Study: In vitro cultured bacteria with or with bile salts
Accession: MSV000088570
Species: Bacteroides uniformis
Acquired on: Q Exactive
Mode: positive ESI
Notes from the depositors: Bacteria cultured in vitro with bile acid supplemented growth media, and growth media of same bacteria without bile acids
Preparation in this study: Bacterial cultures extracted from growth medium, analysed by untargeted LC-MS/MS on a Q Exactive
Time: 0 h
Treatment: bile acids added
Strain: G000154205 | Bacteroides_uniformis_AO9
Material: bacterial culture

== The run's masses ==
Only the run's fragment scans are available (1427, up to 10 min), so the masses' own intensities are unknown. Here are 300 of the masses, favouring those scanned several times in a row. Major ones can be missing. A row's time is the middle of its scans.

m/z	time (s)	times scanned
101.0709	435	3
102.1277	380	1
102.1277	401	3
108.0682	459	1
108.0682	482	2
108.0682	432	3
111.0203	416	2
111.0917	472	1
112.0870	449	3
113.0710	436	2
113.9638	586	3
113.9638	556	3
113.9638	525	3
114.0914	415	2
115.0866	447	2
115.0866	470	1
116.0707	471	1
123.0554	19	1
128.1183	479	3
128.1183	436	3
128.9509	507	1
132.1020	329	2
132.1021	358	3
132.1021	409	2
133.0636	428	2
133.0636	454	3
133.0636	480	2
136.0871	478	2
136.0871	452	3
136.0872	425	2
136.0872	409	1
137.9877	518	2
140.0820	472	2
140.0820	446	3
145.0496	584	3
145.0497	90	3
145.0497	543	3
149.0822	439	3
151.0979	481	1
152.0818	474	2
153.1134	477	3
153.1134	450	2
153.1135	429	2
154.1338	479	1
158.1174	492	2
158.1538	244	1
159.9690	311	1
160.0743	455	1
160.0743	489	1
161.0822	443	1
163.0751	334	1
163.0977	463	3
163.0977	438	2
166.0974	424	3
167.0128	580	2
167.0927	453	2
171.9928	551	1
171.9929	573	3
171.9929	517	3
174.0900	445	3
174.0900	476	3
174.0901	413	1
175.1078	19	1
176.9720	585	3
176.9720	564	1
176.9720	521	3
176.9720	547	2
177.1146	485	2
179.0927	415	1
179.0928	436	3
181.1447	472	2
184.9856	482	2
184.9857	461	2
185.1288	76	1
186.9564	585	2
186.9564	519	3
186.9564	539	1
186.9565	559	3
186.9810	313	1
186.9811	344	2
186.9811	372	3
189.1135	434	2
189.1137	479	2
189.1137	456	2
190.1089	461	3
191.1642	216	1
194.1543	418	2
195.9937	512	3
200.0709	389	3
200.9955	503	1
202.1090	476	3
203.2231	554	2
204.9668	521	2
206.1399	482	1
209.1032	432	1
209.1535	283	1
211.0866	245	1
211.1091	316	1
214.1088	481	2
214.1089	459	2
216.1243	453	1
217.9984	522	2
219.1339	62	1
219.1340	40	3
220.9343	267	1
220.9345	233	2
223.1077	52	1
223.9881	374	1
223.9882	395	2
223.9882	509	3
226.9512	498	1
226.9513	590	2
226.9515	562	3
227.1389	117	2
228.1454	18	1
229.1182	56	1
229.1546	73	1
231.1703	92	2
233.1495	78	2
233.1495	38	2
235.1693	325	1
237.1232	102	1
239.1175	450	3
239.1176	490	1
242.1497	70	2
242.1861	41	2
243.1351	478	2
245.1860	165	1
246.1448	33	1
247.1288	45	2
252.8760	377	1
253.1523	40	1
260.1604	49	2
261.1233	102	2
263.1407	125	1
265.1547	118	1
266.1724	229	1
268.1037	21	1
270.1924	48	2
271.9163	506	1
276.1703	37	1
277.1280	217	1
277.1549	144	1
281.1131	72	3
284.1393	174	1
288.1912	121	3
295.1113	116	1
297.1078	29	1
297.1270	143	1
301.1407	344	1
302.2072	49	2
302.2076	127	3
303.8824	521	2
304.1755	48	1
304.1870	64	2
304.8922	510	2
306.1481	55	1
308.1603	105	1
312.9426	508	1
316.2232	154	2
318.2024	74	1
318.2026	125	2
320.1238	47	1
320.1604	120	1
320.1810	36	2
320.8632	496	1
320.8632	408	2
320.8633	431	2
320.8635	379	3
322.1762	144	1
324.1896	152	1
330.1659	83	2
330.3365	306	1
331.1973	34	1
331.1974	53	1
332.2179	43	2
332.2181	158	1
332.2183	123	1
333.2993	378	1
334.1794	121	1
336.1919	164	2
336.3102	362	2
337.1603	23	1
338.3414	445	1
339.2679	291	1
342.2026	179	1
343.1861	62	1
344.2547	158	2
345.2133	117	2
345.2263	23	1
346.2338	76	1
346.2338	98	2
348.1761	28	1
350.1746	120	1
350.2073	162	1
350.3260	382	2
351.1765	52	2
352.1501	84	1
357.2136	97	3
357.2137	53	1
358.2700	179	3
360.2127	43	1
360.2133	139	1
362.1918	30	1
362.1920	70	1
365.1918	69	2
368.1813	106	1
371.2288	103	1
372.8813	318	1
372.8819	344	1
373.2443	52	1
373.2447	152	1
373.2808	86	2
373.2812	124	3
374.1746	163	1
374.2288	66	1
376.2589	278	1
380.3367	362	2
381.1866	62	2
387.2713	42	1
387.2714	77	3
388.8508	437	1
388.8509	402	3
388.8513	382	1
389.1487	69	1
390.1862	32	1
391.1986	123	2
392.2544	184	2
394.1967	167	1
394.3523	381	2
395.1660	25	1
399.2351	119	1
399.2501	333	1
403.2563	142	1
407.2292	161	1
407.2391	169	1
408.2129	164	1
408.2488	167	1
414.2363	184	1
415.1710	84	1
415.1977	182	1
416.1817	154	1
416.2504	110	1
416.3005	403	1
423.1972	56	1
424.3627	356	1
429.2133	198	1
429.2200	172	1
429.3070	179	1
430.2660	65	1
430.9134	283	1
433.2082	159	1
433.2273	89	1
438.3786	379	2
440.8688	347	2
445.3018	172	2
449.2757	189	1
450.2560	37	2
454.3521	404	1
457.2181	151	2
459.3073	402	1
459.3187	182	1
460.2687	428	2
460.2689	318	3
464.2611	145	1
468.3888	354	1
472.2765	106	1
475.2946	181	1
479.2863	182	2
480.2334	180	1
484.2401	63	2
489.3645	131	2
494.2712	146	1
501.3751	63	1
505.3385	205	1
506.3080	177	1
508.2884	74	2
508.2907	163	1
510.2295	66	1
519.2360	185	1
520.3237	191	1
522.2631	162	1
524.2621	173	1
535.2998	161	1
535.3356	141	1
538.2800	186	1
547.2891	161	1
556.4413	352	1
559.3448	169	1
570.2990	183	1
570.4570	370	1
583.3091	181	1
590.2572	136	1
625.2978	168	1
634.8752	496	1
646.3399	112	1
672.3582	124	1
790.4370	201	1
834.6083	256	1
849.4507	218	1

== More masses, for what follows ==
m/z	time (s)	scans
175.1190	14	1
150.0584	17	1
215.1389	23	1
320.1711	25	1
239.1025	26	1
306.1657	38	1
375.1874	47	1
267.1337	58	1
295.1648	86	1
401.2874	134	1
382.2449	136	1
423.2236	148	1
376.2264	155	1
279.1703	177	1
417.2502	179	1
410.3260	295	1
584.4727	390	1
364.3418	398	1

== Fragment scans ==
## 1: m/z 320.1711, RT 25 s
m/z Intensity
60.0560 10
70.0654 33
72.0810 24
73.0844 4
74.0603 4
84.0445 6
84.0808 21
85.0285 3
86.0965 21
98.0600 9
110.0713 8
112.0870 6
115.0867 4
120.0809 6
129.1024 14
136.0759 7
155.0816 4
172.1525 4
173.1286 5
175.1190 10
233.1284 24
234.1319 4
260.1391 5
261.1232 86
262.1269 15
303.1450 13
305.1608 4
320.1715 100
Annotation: Assigned product ions: 261.1232 C14H17N2O3+, 233.1284 C13H17N2O2+, 72.0810 C4H10N+, 70.0654 C4H8N+. Tentatively N=C(N)NCCCC1NC(=O)C(Cc2ccc(O)cc2)NC1=O or a related isomer (C15H21N5O3, [M+H]+).

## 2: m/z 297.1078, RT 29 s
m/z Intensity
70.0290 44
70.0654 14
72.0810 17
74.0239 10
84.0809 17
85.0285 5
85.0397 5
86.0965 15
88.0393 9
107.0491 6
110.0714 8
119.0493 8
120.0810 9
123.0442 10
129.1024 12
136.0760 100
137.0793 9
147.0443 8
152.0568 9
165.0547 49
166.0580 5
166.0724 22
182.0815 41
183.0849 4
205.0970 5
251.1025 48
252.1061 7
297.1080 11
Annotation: Fragments: 251.1025 C12H15N2O4+, 182.0815 C9H12NO3+, 165.0547 C9H9O3+, 136.0760 C8H10NO+, 72.0810 C4H10N+, 70.0290 C3H4NO+. [M+H]+ of C13H16N2O6; best candidate, uncertain: NC(CC(=O)NC(Cc1ccc(O)cc1)C(=O)O)C(=O)O.
Ranked candidates for C13H16N2O6 [M+H]+:
- NC(CC(=O)NC(Cc1ccc(O)cc1)C(=O)O)C(=O)O 61%
- Aspartyltyrosine, NC(CC(=O)O)C(=O)NC(Cc1ccc(O)cc1)C(=O)O 9%
- other 30%

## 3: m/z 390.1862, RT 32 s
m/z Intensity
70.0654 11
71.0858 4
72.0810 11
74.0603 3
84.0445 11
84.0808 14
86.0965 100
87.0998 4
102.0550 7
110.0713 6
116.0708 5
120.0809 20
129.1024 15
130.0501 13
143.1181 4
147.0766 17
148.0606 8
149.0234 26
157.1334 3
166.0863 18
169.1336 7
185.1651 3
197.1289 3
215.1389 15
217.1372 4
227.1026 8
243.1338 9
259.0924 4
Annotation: Peaks explained: 166.0863 C9H12NO2+, 149.0234 C8H5O3+, 147.0766 C5H11N2O3+, 129.1024 C6H13N2O+, 120.0809 C8H10N+, 86.0965 C5H12N+. Tentatively Leu-Glu-Glu, CC(C)CC(N)C(=O)NC(CCC(=O)O)C(=O)NC(CCC(=O)O)C(=O)O or a related isomer (C16H27N3O8, [M+H]+).
Ranked candidates for C16H27N3O8 [M+H]+:
- Leu-Glu-Glu, CC(C)CC(N)C(=O)NC(CCC(=O)O)C(=O)NC(CCC(=O)O)C(=O)O 12%
- other 88%

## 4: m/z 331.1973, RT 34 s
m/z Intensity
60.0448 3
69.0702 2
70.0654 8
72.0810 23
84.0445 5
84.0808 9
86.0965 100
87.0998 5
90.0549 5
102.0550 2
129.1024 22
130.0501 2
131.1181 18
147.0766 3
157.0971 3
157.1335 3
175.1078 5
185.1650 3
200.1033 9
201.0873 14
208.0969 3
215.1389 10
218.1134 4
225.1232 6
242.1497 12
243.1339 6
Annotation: Assigned product ions: 129.1024 C6H13N2O+, 86.0965 C5H12N+, 72.0810 C4H10N+. Tentatively Leu-Gln-Ala, CC(C)CC(N)C(=O)NC(CCC(N)=O)C(=O)NC(C)C(=O)O or a related isomer (C14H26N4O5, [M+H]+).

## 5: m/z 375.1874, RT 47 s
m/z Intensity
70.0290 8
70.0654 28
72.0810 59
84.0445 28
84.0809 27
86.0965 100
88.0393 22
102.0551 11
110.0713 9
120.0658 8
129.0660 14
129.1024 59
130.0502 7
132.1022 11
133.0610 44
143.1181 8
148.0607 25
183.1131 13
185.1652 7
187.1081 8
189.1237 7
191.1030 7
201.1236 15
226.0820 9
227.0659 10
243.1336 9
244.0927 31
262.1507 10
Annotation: Fragments: 129.1024 C6H13N2O+, 86.0965 C5H12N+. Tentatively Leu-Asp-Gln, CC(C)CC(N)C(=O)NC(CC(=O)O)C(=O)NC(CCC(N)=O)C(=O)O or a related isomer (C15H26N4O7, [M+H]+).

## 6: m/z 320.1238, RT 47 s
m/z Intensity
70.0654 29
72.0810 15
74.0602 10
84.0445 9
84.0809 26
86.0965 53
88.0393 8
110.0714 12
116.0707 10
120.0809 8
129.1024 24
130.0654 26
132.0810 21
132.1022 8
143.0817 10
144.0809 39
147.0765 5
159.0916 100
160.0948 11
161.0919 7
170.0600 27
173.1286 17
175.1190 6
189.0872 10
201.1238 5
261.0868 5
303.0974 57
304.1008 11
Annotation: Fragment formulas: 303.0974 C15H15N2O5+, 159.0916 C10H11N2+, 144.0809 C10H10N+, 86.0965 C5H12N+. [M+H]+ of C15H17N3O5; probably Tryptophyl-Aspartate, NC(Cc1c[nH]c2ccccc12)C(=O)NC(CC(=O)O)C(=O)O or a near isomer.

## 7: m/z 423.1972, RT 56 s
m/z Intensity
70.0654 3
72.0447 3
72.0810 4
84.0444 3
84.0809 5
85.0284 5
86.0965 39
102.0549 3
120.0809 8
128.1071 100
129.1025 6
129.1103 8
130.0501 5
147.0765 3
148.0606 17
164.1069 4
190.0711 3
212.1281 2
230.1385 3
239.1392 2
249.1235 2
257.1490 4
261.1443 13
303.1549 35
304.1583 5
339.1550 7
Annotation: Assigned ions: 303.1549 C13H23N2O6+, 261.1443 C11H21N2O5+, 148.0606 C5H10NO4+, 128.1071 C7H14NO+, 120.0809 C8H10N+, 86.0965 C5H12N+. Tentatively N-Fructosyl isoleucylglutamate, CCC(C)C(NCC1(O)OCC(O)C(O)C1O)C(=O)NC(CCC(=O)O)C(=O)O or a related isomer (C17H30N2O10, [M+H]+).
Ranked candidates for C17H30N2O10 [M+H]+:
- N-Fructosyl isoleucylglutamate, CCC(C)C(NCC1(O)OCC(O)C(O)C1O)C(=O)NC(CCC(=O)O)C(=O)O 17%
- other 83%

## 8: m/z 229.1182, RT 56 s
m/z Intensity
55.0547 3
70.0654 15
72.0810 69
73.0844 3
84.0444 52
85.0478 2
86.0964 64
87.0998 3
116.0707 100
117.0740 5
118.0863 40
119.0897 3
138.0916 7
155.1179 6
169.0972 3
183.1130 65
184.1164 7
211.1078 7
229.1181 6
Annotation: Peaks explained: 183.1130 C9H15N2O2+, 116.0707 C5H10NO2+, 72.0810 C4H10N+. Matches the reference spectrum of Pyroglutamylvaline. Formula C10H16N2O4, ion [M+H]+, structure CC(C)C(NC(=O)C1CCC(=O)N1)C(=O)O.

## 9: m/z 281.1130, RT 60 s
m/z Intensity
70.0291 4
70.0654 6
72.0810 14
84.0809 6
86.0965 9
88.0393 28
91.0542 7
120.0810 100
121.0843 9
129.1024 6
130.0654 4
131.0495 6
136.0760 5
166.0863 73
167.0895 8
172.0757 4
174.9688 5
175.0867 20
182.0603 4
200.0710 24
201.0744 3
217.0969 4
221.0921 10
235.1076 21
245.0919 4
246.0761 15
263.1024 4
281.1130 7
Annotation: Assigned ions: 200.0710 C12H10NO2+, 166.0863 C9H12NO2+, 120.0810 C8H10N+, 88.0393 C3H6NO2+. Asp-Phe, C13H16N2O5, [M+H]+, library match (level 2). SMILES C(N)(CC(=O)O)C(O)=NC(Cc1ccccc1)C(=O)O

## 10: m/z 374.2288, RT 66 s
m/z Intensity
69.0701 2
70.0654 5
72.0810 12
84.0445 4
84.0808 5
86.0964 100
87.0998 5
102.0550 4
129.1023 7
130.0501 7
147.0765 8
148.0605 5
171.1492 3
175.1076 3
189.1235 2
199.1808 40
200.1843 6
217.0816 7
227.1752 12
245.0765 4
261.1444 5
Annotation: Peaks explained: 227.1752 C12H23N2O2+, 199.1808 C11H23N2O+, 86.0964 C5H12N+, 72.0810 C4H10N+. Tentatively Ile-Ile-Glu, CCC(C)C(N)C(=O)NC(C(=O)NC(CCC(=O)O)C(=O)O)C(C)CC or a related isomer (C17H31N3O6, [M+H]+).
Ranked candidates for C17H31N3O6 [M+H]+:
- Ile-Ile-Glu, CCC(C)C(N)C(=O)NC(C(=O)NC(CCC(=O)O)C(=O)O)C(C)CC 16%
- Leu-Leu-Glu, CC(C)CC(N)C(=O)NC(CC(C)C)C(=O)NC(CCC(=O)O)C(=O)O 10%
- Ile-Leu-Glu, CCC(C)C(N)C(=O)NC(CC(C)C)C(=O)NC(CCC(=O)O)C(=O)O 7%
- Leu-Ile-Glu, CCC(C)C(NC(=O)C(N)CC(C)C)C(=O)NC(CCC(=O)O)C(=O)O 5%
- other 62%

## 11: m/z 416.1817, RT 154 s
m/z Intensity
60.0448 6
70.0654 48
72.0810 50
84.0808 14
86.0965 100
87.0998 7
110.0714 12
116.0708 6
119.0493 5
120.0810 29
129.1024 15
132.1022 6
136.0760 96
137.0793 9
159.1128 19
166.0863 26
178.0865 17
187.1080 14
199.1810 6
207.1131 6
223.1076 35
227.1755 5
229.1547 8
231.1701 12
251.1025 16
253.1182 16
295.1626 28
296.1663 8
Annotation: Fragments: 136.0760 C8H10NO+, 86.0965 C5H12N+. Tentatively Tyr-Ser-Phe, NC(Cc1ccc(O)cc1)C(=O)NC(CO)C(=O)NC(Cc1ccccc1)C(=O)O or a related isomer (C21H25N3O6, [M+H]+).
Ranked candidates for C21H25N3O6 [M+H]+:
- Tyr-Ser-Phe, NC(Cc1ccc(O)cc1)C(=O)NC(CO)C(=O)NC(Cc1ccccc1)C(=O)O 23%
- Ser-Tyr-Phe, NC(CO)C(=O)NC(Cc1ccc(O)cc1)C(=O)NC(Cc1ccccc1)C(=O)O 5%
- other 72%

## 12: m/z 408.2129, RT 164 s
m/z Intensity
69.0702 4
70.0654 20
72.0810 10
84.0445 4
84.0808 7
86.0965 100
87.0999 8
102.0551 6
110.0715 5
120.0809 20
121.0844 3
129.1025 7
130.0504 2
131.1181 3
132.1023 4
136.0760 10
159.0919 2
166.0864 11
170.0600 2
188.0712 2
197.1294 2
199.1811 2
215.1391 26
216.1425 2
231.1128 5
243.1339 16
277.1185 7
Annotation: Assigned ions: 243.1339 C11H19N2O4+, 215.1391 C10H19N2O3+, 166.0864 C9H12NO2+, 120.0809 C8H10N+, 86.0965 C5H12N+, 70.0654 C4H8N+. Tentatively Ile-Glu-Phe, CCC(C)C(N)C(=O)NC(CCC(=O)O)C(=O)NC(Cc1ccccc1)C(=O)O or a related isomer (C20H29N3O6, [M+H]+).
Ranked candidates for C20H29N3O6 [M+H]+:
- Ile-Glu-Phe, CCC(C)C(N)C(=O)NC(CCC(=O)O)C(=O)NC(Cc1ccccc1)C(=O)O 34%
- Leu-Glu-Phe, CC(C)CC(N)C(=O)NC(CCC(=O)O)C(=O)NC(Cc1ccccc1)C(=O)O 9%
- Glu-Ile-Phe, CCC(C)C(NC(=O)C(N)CCC(=O)O)C(=O)NC(Cc1ccccc1)C(=O)O 4%
- other 53%

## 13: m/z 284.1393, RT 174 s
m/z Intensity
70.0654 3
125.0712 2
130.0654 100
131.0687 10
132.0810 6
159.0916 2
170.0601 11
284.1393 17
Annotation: Characteristic ions: 130.0654 indolylmethyl (quinolinium). Level 2: cyclo(L-Trp-L-Pro) | C16H17N3O2 | [M+H]+ | O=C1NC(Cc2c[nH]c3ccccc23)C(=O)N2CCCC12 No standard was run, so an isomer is possible.

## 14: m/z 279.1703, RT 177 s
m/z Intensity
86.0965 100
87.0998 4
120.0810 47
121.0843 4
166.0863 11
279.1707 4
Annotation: Characteristic ions: 120.0810 phenylalanine immonium, 86.0965 leucine/isoleucine immonium. Level 2: H-Leu-Phe-OH | C15H22N2O3 | [M+H]+ | C(C)(C)CC(N)C(=O)NC(Cc1ccccc1)C(=O)O Stereochemistry is not determined.

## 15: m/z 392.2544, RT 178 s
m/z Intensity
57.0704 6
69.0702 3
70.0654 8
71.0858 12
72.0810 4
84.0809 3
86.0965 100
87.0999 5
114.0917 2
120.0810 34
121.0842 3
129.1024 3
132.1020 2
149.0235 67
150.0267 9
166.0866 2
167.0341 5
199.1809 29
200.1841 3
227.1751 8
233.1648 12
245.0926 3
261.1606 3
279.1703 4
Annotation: Tentatively Leu-Leu-Phe, CC(C)CC(N)C(=O)NC(CC(C)C)C(=O)NC(Cc1ccccc1)C(=O)O or a related isomer (C21H33N3O4, [M+H]+).
Ranked candidates for C21H33N3O4 [M+H]+:
- Leu-Leu-Phe, CC(C)CC(N)C(=O)NC(CC(C)C)C(=O)NC(Cc1ccccc1)C(=O)O 23%
- Leu-Ile-Phe, CCC(C)C(NC(=O)C(N)CC(C)C)C(=O)NC(Cc1ccccc1)C(=O)O 10%
- Ile-Leu-Phe, CCC(C)C(N)C(=O)NC(CC(C)C)C(=O)NC(Cc1ccccc1)C(=O)O 6%
- Ile-Ile-Phe, CCC(C)C(N)C(=O)NC(C(=O)NC(Cc1ccccc1)C(=O)O)C(C)CC 6%
- other 55%

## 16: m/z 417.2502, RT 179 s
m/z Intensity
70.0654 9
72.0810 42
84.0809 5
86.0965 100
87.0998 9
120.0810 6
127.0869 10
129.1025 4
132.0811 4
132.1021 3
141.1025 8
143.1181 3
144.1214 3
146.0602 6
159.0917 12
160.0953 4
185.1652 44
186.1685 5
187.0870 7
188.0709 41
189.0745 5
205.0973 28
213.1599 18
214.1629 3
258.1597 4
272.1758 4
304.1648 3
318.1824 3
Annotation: Fragment formulas: 213.1599 C11H21N2O2+, 205.0973 C11H13N2O2+, 188.0709 C11H10NO2+, 185.1652 C10H21N2O+, 86.0965 C5H12N+, 72.0810 C4H10N+. Tentatively CC(C)CC(NC(=O)C(N)C(C)C)C(=O)NC(Cc1c[nH]c2ccccc12)C(=O)O or a related isomer (C22H32N4O4, [M+H]+).
Ranked candidates for C22H32N4O4 [M+H]+:
- CC(C)CC(NC(=O)C(N)C(C)C)C(=O)NC(Cc1c[nH]c2ccccc12)C(=O)O 14%
- CCC(C)C(NC(=O)C(N)C(C)C)C(=O)NC(Cc1c[nH]c2ccccc12)C(=O)O 5%
- other 81%

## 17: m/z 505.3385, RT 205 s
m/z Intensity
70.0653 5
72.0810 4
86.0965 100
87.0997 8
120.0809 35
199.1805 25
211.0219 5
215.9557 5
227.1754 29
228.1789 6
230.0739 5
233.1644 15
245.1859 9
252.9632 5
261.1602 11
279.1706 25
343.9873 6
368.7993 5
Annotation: Peaks explained: 120.0809 C8H10N+, 86.0965 C5H12N+. Tentatively CC(C)CC(N)C(=O)NC(CC(C)C)C(=O)NC(CC(C)C)C(=O)NC(Cc1ccccc1)C(=O)O or a related isomer (C27H44N4O5, [M+H]+).
Ranked candidates for C27H44N4O5 [M+H]+:
- CC(C)CC(N)C(=O)NC(CC(C)C)C(=O)NC(CC(C)C)C(=O)NC(Cc1ccccc1)C(=O)O 15%
- CCC(C)C(N)C(=O)NC(C(=O)NC(C(=O)NC(Cc1ccccc1)C(=O)O)C(C)CC)C(C)CC 6%
- other 79%

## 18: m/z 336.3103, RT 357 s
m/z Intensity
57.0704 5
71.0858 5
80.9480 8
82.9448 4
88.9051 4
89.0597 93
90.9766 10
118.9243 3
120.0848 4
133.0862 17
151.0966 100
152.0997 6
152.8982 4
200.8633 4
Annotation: Assigned product ions: 151.0966 C6H15O4+, 71.0858 C5H11+, 57.0704 C4H9+. [M+NH4]+ of C18H38O4; probably Triethylene Glycol Monododecyl Ether, CCCCCCCCCCCCOCCOCCOCCO or a near isomer.

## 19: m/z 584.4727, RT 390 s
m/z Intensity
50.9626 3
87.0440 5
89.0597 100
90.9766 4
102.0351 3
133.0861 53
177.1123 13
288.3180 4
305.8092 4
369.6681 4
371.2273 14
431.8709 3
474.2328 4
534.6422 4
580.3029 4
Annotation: Fragments: 371.2273 C16H35O9+, 133.0861 C6H13O3+, 89.0597 C4H9O2+. Tentatively CCCCCCCCCCCCCCOCCOCCOCCOCCOCCOCCOCCOCCO or a related isomer (C30H62O9, [M+NH4]+).

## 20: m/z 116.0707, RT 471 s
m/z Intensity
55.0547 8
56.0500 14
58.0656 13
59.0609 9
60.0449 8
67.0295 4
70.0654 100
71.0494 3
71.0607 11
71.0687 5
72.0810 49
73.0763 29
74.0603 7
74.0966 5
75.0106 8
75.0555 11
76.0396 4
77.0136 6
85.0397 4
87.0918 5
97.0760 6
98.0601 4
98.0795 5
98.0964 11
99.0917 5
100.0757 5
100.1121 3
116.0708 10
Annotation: Fragment formulas: 72.0810 C4H10N+, 70.0654 C4H8N+, 58.0656 C3H8N+, 56.0500 C3H6N+. Likely Proline, O=C(O)C1CCCN1 (C5H9NO2, [M+H]+).
Ranked candidates for C5H9NO2 [M+H]+:
- Proline, O=C(O)C1CCCN1 71%
- 2-(prop-1-enylamino)acetic acid, CC=CNCC(=O)O 5%
- other 24%

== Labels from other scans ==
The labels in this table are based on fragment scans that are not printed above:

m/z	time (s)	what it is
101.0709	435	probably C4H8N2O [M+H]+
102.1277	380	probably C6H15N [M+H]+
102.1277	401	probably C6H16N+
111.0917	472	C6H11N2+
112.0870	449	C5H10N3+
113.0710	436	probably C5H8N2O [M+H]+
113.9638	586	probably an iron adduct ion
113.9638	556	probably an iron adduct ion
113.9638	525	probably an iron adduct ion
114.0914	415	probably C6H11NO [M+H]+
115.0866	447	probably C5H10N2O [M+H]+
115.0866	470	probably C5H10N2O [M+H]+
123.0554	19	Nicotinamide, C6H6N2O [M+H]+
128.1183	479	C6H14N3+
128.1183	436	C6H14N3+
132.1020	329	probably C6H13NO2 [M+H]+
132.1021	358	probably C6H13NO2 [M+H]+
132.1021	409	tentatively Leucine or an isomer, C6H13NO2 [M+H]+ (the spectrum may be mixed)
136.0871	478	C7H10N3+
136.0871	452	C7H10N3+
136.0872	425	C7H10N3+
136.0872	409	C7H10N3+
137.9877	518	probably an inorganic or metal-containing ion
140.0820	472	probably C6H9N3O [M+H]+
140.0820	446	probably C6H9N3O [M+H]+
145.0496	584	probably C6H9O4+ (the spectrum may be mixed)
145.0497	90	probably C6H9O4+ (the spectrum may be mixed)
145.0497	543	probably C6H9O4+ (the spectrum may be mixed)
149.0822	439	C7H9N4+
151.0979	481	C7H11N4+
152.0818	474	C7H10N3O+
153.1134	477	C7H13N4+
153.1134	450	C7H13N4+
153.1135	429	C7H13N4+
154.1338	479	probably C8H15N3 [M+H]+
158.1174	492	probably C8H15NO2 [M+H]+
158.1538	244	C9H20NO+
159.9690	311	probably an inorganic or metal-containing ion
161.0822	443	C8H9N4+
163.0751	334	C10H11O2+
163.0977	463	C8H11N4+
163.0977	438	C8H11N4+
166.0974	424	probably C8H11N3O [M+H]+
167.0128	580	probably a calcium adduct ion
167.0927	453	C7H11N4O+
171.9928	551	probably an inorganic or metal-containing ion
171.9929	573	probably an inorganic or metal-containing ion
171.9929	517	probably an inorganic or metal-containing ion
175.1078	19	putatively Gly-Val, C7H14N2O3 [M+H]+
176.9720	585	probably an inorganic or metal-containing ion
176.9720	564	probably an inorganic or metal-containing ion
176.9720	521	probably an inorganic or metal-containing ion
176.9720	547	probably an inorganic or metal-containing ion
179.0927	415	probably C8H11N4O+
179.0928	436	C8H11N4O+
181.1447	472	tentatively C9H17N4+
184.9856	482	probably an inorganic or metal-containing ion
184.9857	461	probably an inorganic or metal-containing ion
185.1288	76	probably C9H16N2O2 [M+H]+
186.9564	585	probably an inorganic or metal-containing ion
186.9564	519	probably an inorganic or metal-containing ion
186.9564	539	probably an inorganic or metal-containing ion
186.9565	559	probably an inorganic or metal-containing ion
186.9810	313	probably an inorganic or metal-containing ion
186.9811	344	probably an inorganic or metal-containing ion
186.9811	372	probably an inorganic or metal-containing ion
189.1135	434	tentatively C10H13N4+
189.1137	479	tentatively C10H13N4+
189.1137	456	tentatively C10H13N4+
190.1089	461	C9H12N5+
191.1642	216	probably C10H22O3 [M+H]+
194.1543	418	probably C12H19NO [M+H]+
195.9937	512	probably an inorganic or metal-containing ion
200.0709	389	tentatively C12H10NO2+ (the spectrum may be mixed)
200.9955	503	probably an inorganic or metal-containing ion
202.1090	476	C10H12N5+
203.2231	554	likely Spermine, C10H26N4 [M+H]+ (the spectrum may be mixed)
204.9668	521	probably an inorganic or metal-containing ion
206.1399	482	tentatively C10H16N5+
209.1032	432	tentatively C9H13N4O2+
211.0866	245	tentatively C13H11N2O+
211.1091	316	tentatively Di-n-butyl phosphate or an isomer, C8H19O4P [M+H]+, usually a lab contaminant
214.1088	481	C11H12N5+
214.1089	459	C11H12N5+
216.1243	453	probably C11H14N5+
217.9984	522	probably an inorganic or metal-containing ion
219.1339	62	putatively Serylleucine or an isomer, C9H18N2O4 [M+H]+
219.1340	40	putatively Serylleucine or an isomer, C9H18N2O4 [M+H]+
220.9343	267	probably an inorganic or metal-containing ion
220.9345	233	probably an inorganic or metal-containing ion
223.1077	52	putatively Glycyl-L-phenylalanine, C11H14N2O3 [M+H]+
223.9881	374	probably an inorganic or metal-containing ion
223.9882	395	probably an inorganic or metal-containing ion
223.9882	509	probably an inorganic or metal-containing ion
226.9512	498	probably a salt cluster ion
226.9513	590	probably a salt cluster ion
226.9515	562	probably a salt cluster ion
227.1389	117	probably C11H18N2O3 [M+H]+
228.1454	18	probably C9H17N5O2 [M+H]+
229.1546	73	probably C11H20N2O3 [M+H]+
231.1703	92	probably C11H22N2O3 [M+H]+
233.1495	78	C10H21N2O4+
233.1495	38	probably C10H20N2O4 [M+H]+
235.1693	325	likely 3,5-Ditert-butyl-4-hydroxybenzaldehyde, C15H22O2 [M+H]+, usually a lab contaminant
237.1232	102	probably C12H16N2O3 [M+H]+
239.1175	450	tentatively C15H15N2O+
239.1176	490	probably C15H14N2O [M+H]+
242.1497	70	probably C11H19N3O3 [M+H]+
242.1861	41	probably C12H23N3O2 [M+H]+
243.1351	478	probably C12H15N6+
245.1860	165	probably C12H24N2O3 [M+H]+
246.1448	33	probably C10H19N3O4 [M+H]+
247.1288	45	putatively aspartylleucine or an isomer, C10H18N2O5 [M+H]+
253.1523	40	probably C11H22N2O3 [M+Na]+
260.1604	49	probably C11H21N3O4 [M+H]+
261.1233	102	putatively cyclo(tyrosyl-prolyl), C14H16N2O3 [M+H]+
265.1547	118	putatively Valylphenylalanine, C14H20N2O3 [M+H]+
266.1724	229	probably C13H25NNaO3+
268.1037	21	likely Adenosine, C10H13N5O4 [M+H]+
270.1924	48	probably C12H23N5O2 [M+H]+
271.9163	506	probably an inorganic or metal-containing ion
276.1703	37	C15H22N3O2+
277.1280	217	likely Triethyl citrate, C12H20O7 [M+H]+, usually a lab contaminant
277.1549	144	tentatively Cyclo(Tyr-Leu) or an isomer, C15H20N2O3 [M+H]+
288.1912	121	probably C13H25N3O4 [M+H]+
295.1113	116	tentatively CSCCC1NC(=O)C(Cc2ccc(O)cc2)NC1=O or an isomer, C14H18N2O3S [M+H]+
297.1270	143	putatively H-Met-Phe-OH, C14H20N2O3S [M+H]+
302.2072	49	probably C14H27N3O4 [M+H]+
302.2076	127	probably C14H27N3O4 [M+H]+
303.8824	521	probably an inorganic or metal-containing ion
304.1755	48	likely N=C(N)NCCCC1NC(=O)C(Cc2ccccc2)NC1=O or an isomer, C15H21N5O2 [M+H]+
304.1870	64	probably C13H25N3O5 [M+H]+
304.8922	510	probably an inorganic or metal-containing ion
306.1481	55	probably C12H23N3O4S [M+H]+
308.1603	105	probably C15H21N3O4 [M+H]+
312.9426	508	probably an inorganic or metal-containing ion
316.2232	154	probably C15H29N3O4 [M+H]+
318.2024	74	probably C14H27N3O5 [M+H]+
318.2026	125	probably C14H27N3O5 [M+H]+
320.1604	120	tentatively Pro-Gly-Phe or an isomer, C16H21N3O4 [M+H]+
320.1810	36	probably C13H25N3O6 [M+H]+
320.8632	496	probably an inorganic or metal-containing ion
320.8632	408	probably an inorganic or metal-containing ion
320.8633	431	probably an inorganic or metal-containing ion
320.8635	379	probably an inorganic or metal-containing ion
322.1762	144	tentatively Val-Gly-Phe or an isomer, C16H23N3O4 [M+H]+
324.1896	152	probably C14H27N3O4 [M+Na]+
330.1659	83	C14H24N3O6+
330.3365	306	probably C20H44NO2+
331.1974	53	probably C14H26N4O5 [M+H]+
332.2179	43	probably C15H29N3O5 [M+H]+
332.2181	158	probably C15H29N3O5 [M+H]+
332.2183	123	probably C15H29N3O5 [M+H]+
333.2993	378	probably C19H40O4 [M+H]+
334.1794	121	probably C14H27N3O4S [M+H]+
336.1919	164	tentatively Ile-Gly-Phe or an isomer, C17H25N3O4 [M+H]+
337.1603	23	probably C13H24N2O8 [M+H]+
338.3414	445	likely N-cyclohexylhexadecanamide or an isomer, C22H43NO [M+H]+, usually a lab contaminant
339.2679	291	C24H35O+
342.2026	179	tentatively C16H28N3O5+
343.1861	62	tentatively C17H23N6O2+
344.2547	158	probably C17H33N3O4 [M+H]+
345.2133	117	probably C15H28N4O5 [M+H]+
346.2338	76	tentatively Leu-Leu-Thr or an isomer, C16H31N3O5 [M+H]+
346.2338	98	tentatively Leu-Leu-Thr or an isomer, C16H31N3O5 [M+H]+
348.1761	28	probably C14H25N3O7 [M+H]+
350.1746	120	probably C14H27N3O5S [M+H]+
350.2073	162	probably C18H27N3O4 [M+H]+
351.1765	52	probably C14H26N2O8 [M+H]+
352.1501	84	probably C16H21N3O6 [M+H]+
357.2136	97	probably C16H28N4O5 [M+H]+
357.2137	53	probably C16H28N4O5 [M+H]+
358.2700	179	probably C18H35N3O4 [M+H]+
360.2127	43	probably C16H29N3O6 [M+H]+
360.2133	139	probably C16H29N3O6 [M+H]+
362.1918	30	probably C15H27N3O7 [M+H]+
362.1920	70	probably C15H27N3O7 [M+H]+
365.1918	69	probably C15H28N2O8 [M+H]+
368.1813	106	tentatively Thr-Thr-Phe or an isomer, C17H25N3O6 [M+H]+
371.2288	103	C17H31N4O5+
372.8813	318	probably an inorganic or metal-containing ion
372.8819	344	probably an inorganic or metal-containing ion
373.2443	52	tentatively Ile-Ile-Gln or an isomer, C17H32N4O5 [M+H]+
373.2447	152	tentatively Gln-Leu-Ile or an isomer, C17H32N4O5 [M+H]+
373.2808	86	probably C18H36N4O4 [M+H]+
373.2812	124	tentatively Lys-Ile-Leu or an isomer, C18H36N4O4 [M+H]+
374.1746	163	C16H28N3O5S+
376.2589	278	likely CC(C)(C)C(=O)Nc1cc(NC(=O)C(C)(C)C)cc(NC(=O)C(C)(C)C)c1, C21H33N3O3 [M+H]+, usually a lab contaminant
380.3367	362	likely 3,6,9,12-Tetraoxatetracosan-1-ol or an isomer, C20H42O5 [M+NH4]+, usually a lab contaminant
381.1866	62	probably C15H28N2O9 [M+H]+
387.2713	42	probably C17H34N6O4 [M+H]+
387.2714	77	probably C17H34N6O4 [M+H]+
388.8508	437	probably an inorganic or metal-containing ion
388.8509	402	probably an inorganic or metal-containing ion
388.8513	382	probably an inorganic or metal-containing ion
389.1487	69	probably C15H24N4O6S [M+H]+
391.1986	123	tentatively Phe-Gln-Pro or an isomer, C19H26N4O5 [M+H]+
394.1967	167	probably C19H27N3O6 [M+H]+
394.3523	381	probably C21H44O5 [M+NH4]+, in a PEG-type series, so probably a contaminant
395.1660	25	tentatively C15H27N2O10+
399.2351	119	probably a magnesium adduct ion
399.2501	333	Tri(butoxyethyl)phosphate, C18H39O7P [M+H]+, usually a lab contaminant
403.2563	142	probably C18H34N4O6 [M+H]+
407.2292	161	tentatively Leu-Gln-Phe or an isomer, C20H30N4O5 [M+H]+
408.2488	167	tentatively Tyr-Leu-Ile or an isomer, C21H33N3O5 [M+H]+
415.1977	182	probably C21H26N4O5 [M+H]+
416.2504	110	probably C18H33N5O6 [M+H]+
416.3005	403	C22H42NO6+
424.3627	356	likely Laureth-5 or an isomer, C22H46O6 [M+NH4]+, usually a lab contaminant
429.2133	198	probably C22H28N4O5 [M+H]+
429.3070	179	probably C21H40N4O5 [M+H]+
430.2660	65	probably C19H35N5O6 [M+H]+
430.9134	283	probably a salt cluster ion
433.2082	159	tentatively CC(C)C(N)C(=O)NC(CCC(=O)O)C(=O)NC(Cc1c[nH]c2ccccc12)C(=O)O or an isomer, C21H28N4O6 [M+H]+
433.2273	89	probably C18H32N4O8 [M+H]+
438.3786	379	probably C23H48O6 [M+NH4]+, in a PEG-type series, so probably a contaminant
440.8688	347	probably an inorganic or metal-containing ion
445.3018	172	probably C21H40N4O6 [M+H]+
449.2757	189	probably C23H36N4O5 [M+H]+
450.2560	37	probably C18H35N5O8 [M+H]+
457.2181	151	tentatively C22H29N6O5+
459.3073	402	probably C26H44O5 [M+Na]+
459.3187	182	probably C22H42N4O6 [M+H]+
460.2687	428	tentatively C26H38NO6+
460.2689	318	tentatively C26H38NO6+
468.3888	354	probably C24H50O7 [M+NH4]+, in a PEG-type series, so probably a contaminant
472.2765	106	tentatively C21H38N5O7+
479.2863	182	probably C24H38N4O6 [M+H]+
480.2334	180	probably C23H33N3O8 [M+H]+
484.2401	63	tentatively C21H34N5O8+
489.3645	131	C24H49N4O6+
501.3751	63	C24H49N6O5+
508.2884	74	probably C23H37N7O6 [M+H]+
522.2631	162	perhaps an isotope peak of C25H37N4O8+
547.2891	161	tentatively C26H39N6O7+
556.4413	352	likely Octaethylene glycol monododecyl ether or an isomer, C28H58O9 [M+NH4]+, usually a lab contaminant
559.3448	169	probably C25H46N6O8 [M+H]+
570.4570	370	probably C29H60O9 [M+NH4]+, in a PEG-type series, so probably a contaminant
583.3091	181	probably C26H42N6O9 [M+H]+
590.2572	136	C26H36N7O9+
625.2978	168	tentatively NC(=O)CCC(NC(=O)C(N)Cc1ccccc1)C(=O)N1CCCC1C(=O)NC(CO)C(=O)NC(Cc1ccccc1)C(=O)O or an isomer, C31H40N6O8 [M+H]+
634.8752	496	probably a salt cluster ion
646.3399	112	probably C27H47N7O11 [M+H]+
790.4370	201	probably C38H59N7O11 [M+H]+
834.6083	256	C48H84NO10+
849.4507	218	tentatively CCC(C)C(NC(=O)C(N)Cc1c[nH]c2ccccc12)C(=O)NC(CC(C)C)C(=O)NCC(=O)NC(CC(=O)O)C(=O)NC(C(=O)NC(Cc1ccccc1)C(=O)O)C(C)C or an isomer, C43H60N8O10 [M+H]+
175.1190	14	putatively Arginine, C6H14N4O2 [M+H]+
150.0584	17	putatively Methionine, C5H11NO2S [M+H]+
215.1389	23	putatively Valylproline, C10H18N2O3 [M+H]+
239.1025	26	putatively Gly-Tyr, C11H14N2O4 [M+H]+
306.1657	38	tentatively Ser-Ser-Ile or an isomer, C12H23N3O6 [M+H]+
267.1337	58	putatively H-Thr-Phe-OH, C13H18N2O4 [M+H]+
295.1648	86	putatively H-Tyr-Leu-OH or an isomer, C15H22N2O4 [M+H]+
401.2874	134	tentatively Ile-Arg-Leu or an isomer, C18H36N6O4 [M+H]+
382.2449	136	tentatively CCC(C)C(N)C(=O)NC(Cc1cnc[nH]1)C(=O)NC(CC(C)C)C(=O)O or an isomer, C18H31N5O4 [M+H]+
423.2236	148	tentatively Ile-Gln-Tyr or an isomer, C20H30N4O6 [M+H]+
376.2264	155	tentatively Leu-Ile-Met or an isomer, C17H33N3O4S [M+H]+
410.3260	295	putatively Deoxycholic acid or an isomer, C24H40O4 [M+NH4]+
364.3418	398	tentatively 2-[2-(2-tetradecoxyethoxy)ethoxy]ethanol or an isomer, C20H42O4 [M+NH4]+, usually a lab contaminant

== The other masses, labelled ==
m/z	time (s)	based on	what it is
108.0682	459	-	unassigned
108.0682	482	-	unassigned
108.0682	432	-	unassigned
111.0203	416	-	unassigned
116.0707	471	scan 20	likely Proline, C5H9NO2 [M+H]+
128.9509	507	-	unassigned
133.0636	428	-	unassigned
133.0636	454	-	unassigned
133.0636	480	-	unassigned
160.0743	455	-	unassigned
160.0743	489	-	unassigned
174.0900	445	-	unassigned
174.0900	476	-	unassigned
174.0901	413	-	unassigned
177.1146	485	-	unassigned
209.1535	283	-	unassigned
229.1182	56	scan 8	putatively Pyroglutamylvaline, C10H16N2O4 [M+H]+
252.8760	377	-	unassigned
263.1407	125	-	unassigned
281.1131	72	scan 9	putatively Asp-Phe, C13H16N2O5 [M+H]+
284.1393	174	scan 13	putatively cyclo(L-Trp-L-Pro), C16H17N3O2 [M+H]+
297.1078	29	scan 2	tentatively NC(CC(=O)NC(Cc1ccc(O)cc1)C(=O)O)C(=O)O, C13H16N2O6 [M+H]+
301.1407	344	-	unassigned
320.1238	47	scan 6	likely Tryptophyl-Aspartate or an isomer, C15H17N3O5 [M+H]+
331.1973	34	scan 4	tentatively Leu-Gln-Ala or an isomer, C14H26N4O5 [M+H]+
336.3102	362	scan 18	likely Triethylene Glycol Monododecyl Ether or an isomer, C18H38O4 [M+NH4]+, usually a lab contaminant
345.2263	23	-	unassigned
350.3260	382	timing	probably [M+NH4]+ of the molecule that gives 333.2993 (C19H40O4)
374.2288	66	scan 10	tentatively Ile-Ile-Glu or an isomer, C17H31N3O6 [M+H]+
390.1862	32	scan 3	tentatively Leu-Glu-Glu or an isomer, C16H27N3O8 [M+H]+
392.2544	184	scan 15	tentatively Leu-Leu-Phe or an isomer, C21H33N3O4 [M+H]+
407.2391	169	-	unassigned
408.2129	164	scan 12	tentatively Ile-Glu-Phe or an isomer, C20H29N3O6 [M+H]+
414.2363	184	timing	probably [M+Na]+ of the molecule that gives 392.2544 (tentatively Leu-Leu-Phe or an isomer)
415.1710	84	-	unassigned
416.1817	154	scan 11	tentatively Tyr-Ser-Phe or an isomer, C21H25N3O6 [M+H]+
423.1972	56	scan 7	tentatively N-Fructosyl isoleucylglutamate or an isomer, C17H30N2O10 [M+H]+
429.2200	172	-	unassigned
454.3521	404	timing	probably [M+NH4]+ of the molecule that gives 459.3073 (C26H44O5)
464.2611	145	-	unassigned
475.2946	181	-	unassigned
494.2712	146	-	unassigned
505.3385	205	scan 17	tentatively CC(C)CC(N)C(=O)NC(CC(C)C)C(=O)NC(CC(C)C)C(=O)NC(Cc1ccccc1)C(=O)O or an isomer, C27H44N4O5 [M+H]+
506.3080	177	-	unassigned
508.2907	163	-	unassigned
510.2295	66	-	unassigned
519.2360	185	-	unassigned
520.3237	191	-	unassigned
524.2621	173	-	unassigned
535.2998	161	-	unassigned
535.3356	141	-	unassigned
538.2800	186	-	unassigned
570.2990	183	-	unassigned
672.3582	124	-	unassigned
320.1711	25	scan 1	tentatively N=C(N)NCCCC1NC(=O)C(Cc2ccc(O)cc2)NC1=O or an isomer, C15H21N5O3 [M+H]+
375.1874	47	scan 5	tentatively Leu-Asp-Gln or an isomer, C15H26N4O7 [M+H]+
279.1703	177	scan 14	putatively H-Leu-Phe-OH or an isomer, C15H22N2O3 [M+H]+
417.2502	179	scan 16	tentatively CC(C)CC(NC(=O)C(N)C(C)C)C(=O)NC(Cc1c[nH]c2ccccc12)C(=O)O or an isomer, C22H32N4O4 [M+H]+
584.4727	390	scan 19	tentatively CCCCCCCCCCCCCCOCCOCCOCCOCCOCCOCCOCCOCCO or an isomer, C30H62O9 [M+NH4]+, usually a lab contaminant

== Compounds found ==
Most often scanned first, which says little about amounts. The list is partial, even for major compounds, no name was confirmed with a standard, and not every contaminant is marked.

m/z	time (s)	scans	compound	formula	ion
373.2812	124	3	tentatively Lys-Ile-Leu or an isomer	C18H36N4O4	[M+H]+
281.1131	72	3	putatively Asp-Phe	C13H16N2O5	[M+H]+
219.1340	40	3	putatively Serylleucine or an isomer	C9H18N2O4	[M+H]+
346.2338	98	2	tentatively Leu-Leu-Thr or an isomer	C16H31N3O5	[M+H]+
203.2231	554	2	likely Spermine (the spectrum may be mixed)	C10H26N4	[M+H]+
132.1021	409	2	tentatively Leucine or an isomer (the spectrum may be mixed)	C6H13NO2	[M+H]+
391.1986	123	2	tentatively Phe-Gln-Pro or an isomer	C19H26N4O5	[M+H]+
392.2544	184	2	tentatively Leu-Leu-Phe or an isomer	C21H33N3O4	[M+H]+
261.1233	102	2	putatively cyclo(tyrosyl-prolyl)	C14H16N2O3	[M+H]+
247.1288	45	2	putatively aspartylleucine or an isomer	C10H18N2O5	[M+H]+
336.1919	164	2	tentatively Ile-Gly-Phe or an isomer	C17H25N3O4	[M+H]+
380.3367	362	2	likely 3,6,9,12-Tetraoxatetracosan-1-ol or an isomer, usually a lab contaminant	C20H42O5	[M+NH4]+
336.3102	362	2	likely Triethylene Glycol Monododecyl Ether or an isomer, usually a lab contaminant	C18H38O4	[M+NH4]+
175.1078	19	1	putatively Gly-Val	C7H14N2O3	[M+H]+
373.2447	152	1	tentatively Gln-Leu-Ile or an isomer	C17H32N4O5	[M+H]+
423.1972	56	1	tentatively N-Fructosyl isoleucylglutamate or an isomer	C17H30N2O10	[M+H]+
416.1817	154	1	tentatively Tyr-Ser-Phe or an isomer	C21H25N3O6	[M+H]+
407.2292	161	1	tentatively Leu-Gln-Phe or an isomer	C20H30N4O5	[M+H]+
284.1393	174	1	putatively cyclo(L-Trp-L-Pro)	C16H17N3O2	[M+H]+
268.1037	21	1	likely Adenosine	C10H13N5O4	[M+H]+
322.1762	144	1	tentatively Val-Gly-Phe or an isomer	C16H23N3O4	[M+H]+
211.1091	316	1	tentatively Di-n-butyl phosphate or an isomer, usually a lab contaminant	C8H19O4P	[M+H]+
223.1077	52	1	putatively Glycyl-L-phenylalanine	C11H14N2O3	[M+H]+
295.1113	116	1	tentatively CSCCC1NC(=O)C(Cc2ccc(O)cc2)NC1=O or an isomer	C14H18N2O3S	[M+H]+
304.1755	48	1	likely N=C(N)NCCCC1NC(=O)C(Cc2ccccc2)NC1=O or an isomer	C15H21N5O2	[M+H]+
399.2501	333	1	Tri(butoxyethyl)phosphate, usually a lab contaminant	C18H39O7P	[M+H]+
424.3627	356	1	likely Laureth-5 or an isomer, usually a lab contaminant	C22H46O6	[M+NH4]+
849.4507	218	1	tentatively CCC(C)C(NC(=O)C(N)Cc1c[nH]c2ccccc12)C(=O)NC(CC(C)C)C(=O)NCC(=O)NC(CC(=O)O)C(=O)NC(C(=O)NC(Cc1ccccc1)C(=O)O)C(C)C or an isomer	C43H60N8O10	[M+H]+
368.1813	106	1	tentatively Thr-Thr-Phe or an isomer	C17H25N3O6	[M+H]+
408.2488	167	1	tentatively Tyr-Leu-Ile or an isomer	C21H33N3O5	[M+H]+
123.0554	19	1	Nicotinamide	C6H6N2O	[M+H]+
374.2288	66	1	tentatively Ile-Ile-Glu or an isomer	C17H31N3O6	[M+H]+
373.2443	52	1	tentatively Ile-Ile-Gln or an isomer	C17H32N4O5	[M+H]+
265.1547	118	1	putatively Valylphenylalanine	C14H20N2O3	[M+H]+
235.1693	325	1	likely 3,5-Ditert-butyl-4-hydroxybenzaldehyde, usually a lab contaminant	C15H22O2	[M+H]+
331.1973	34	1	tentatively Leu-Gln-Ala or an isomer	C14H26N4O5	[M+H]+
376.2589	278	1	likely CC(C)(C)C(=O)Nc1cc(NC(=O)C(C)(C)C)cc(NC(=O)C(C)(C)C)c1, usually a lab contaminant	C21H33N3O3	[M+H]+
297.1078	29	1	tentatively NC(CC(=O)NC(Cc1ccc(O)cc1)C(=O)O)C(=O)O	C13H16N2O6	[M+H]+
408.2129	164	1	tentatively Ile-Glu-Phe or an isomer	C20H29N3O6	[M+H]+
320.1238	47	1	likely Tryptophyl-Aspartate or an isomer	C15H17N3O5	[M+H]+
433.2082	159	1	tentatively CC(C)C(N)C(=O)NC(CCC(=O)O)C(=O)NC(Cc1c[nH]c2ccccc12)C(=O)O or an isomer	C21H28N4O6	[M+H]+
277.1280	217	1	likely Triethyl citrate, usually a lab contaminant	C12H20O7	[M+H]+
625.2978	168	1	tentatively NC(=O)CCC(NC(=O)C(N)Cc1ccccc1)C(=O)N1CCCC1C(=O)NC(CO)C(=O)NC(Cc1ccccc1)C(=O)O or an isomer	C31H40N6O8	[M+H]+
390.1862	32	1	tentatively Leu-Glu-Glu or an isomer	C16H27N3O8	[M+H]+
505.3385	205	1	tentatively CC(C)CC(N)C(=O)NC(CC(C)C)C(=O)NC(CC(C)C)C(=O)NC(Cc1ccccc1)C(=O)O or an isomer	C27H44N4O5	[M+H]+
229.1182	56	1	putatively Pyroglutamylvaline	C10H16N2O4	[M+H]+
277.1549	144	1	tentatively Cyclo(Tyr-Leu) or an isomer	C15H20N2O3	[M+H]+
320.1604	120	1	tentatively Pro-Gly-Phe or an isomer	C16H21N3O4	[M+H]+
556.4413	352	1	likely Octaethylene glycol monododecyl ether or an isomer, usually a lab contaminant	C28H58O9	[M+NH4]+
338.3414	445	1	likely N-cyclohexylhexadecanamide or an isomer, usually a lab contaminant	C22H43NO	[M+H]+
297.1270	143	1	putatively H-Met-Phe-OH	C14H20N2O3S	[M+H]+
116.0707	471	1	likely Proline	C5H9NO2	[M+H]+
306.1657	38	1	tentatively Ser-Ser-Ile or an isomer	C12H23N3O6	[M+H]+
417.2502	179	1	tentatively CC(C)CC(NC(=O)C(N)C(C)C)C(=O)NC(Cc1c[nH]c2ccccc12)C(=O)O or an isomer	C22H32N4O4	[M+H]+
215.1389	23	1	putatively Valylproline	C10H18N2O3	[M+H]+
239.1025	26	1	putatively Gly-Tyr	C11H14N2O4	[M+H]+
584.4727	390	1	tentatively CCCCCCCCCCCCCCOCCOCCOCCOCCOCCOCCOCCOCCO or an isomer, usually a lab contaminant	C30H62O9	[M+NH4]+
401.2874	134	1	tentatively Ile-Arg-Leu or an isomer	C18H36N6O4	[M+H]+
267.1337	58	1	putatively H-Thr-Phe-OH	C13H18N2O4	[M+H]+
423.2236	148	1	tentatively Ile-Gln-Tyr or an isomer	C20H30N4O6	[M+H]+
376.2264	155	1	tentatively Leu-Ile-Met or an isomer	C17H33N3O4S	[M+H]+
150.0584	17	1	putatively Methionine	C5H11NO2S	[M+H]+
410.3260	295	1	putatively Deoxycholic acid or an isomer	C24H40O4	[M+NH4]+
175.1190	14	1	putatively Arginine	C6H14N4O2	[M+H]+
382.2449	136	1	tentatively CCC(C)C(N)C(=O)NC(Cc1cnc[nH]1)C(=O)NC(CC(C)C)C(=O)O or an isomer	C18H31N5O4	[M+H]+
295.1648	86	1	putatively H-Tyr-Leu-OH or an isomer	C15H22N2O4	[M+H]+
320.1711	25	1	tentatively N=C(N)NCCCC1NC(=O)C(Cc2ccc(O)cc2)NC1=O or an isomer	C15H21N5O3	[M+H]+
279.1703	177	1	putatively H-Leu-Phe-OH or an isomer	C15H22N2O3	[M+H]+
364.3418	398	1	tentatively 2-[2-(2-tetradecoxyethoxy)ethoxy]ethanol or an isomer, usually a lab contaminant	C20H42O4	[M+NH4]+
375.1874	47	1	tentatively Leu-Asp-Gln or an isomer	C15H26N4O7	[M+H]+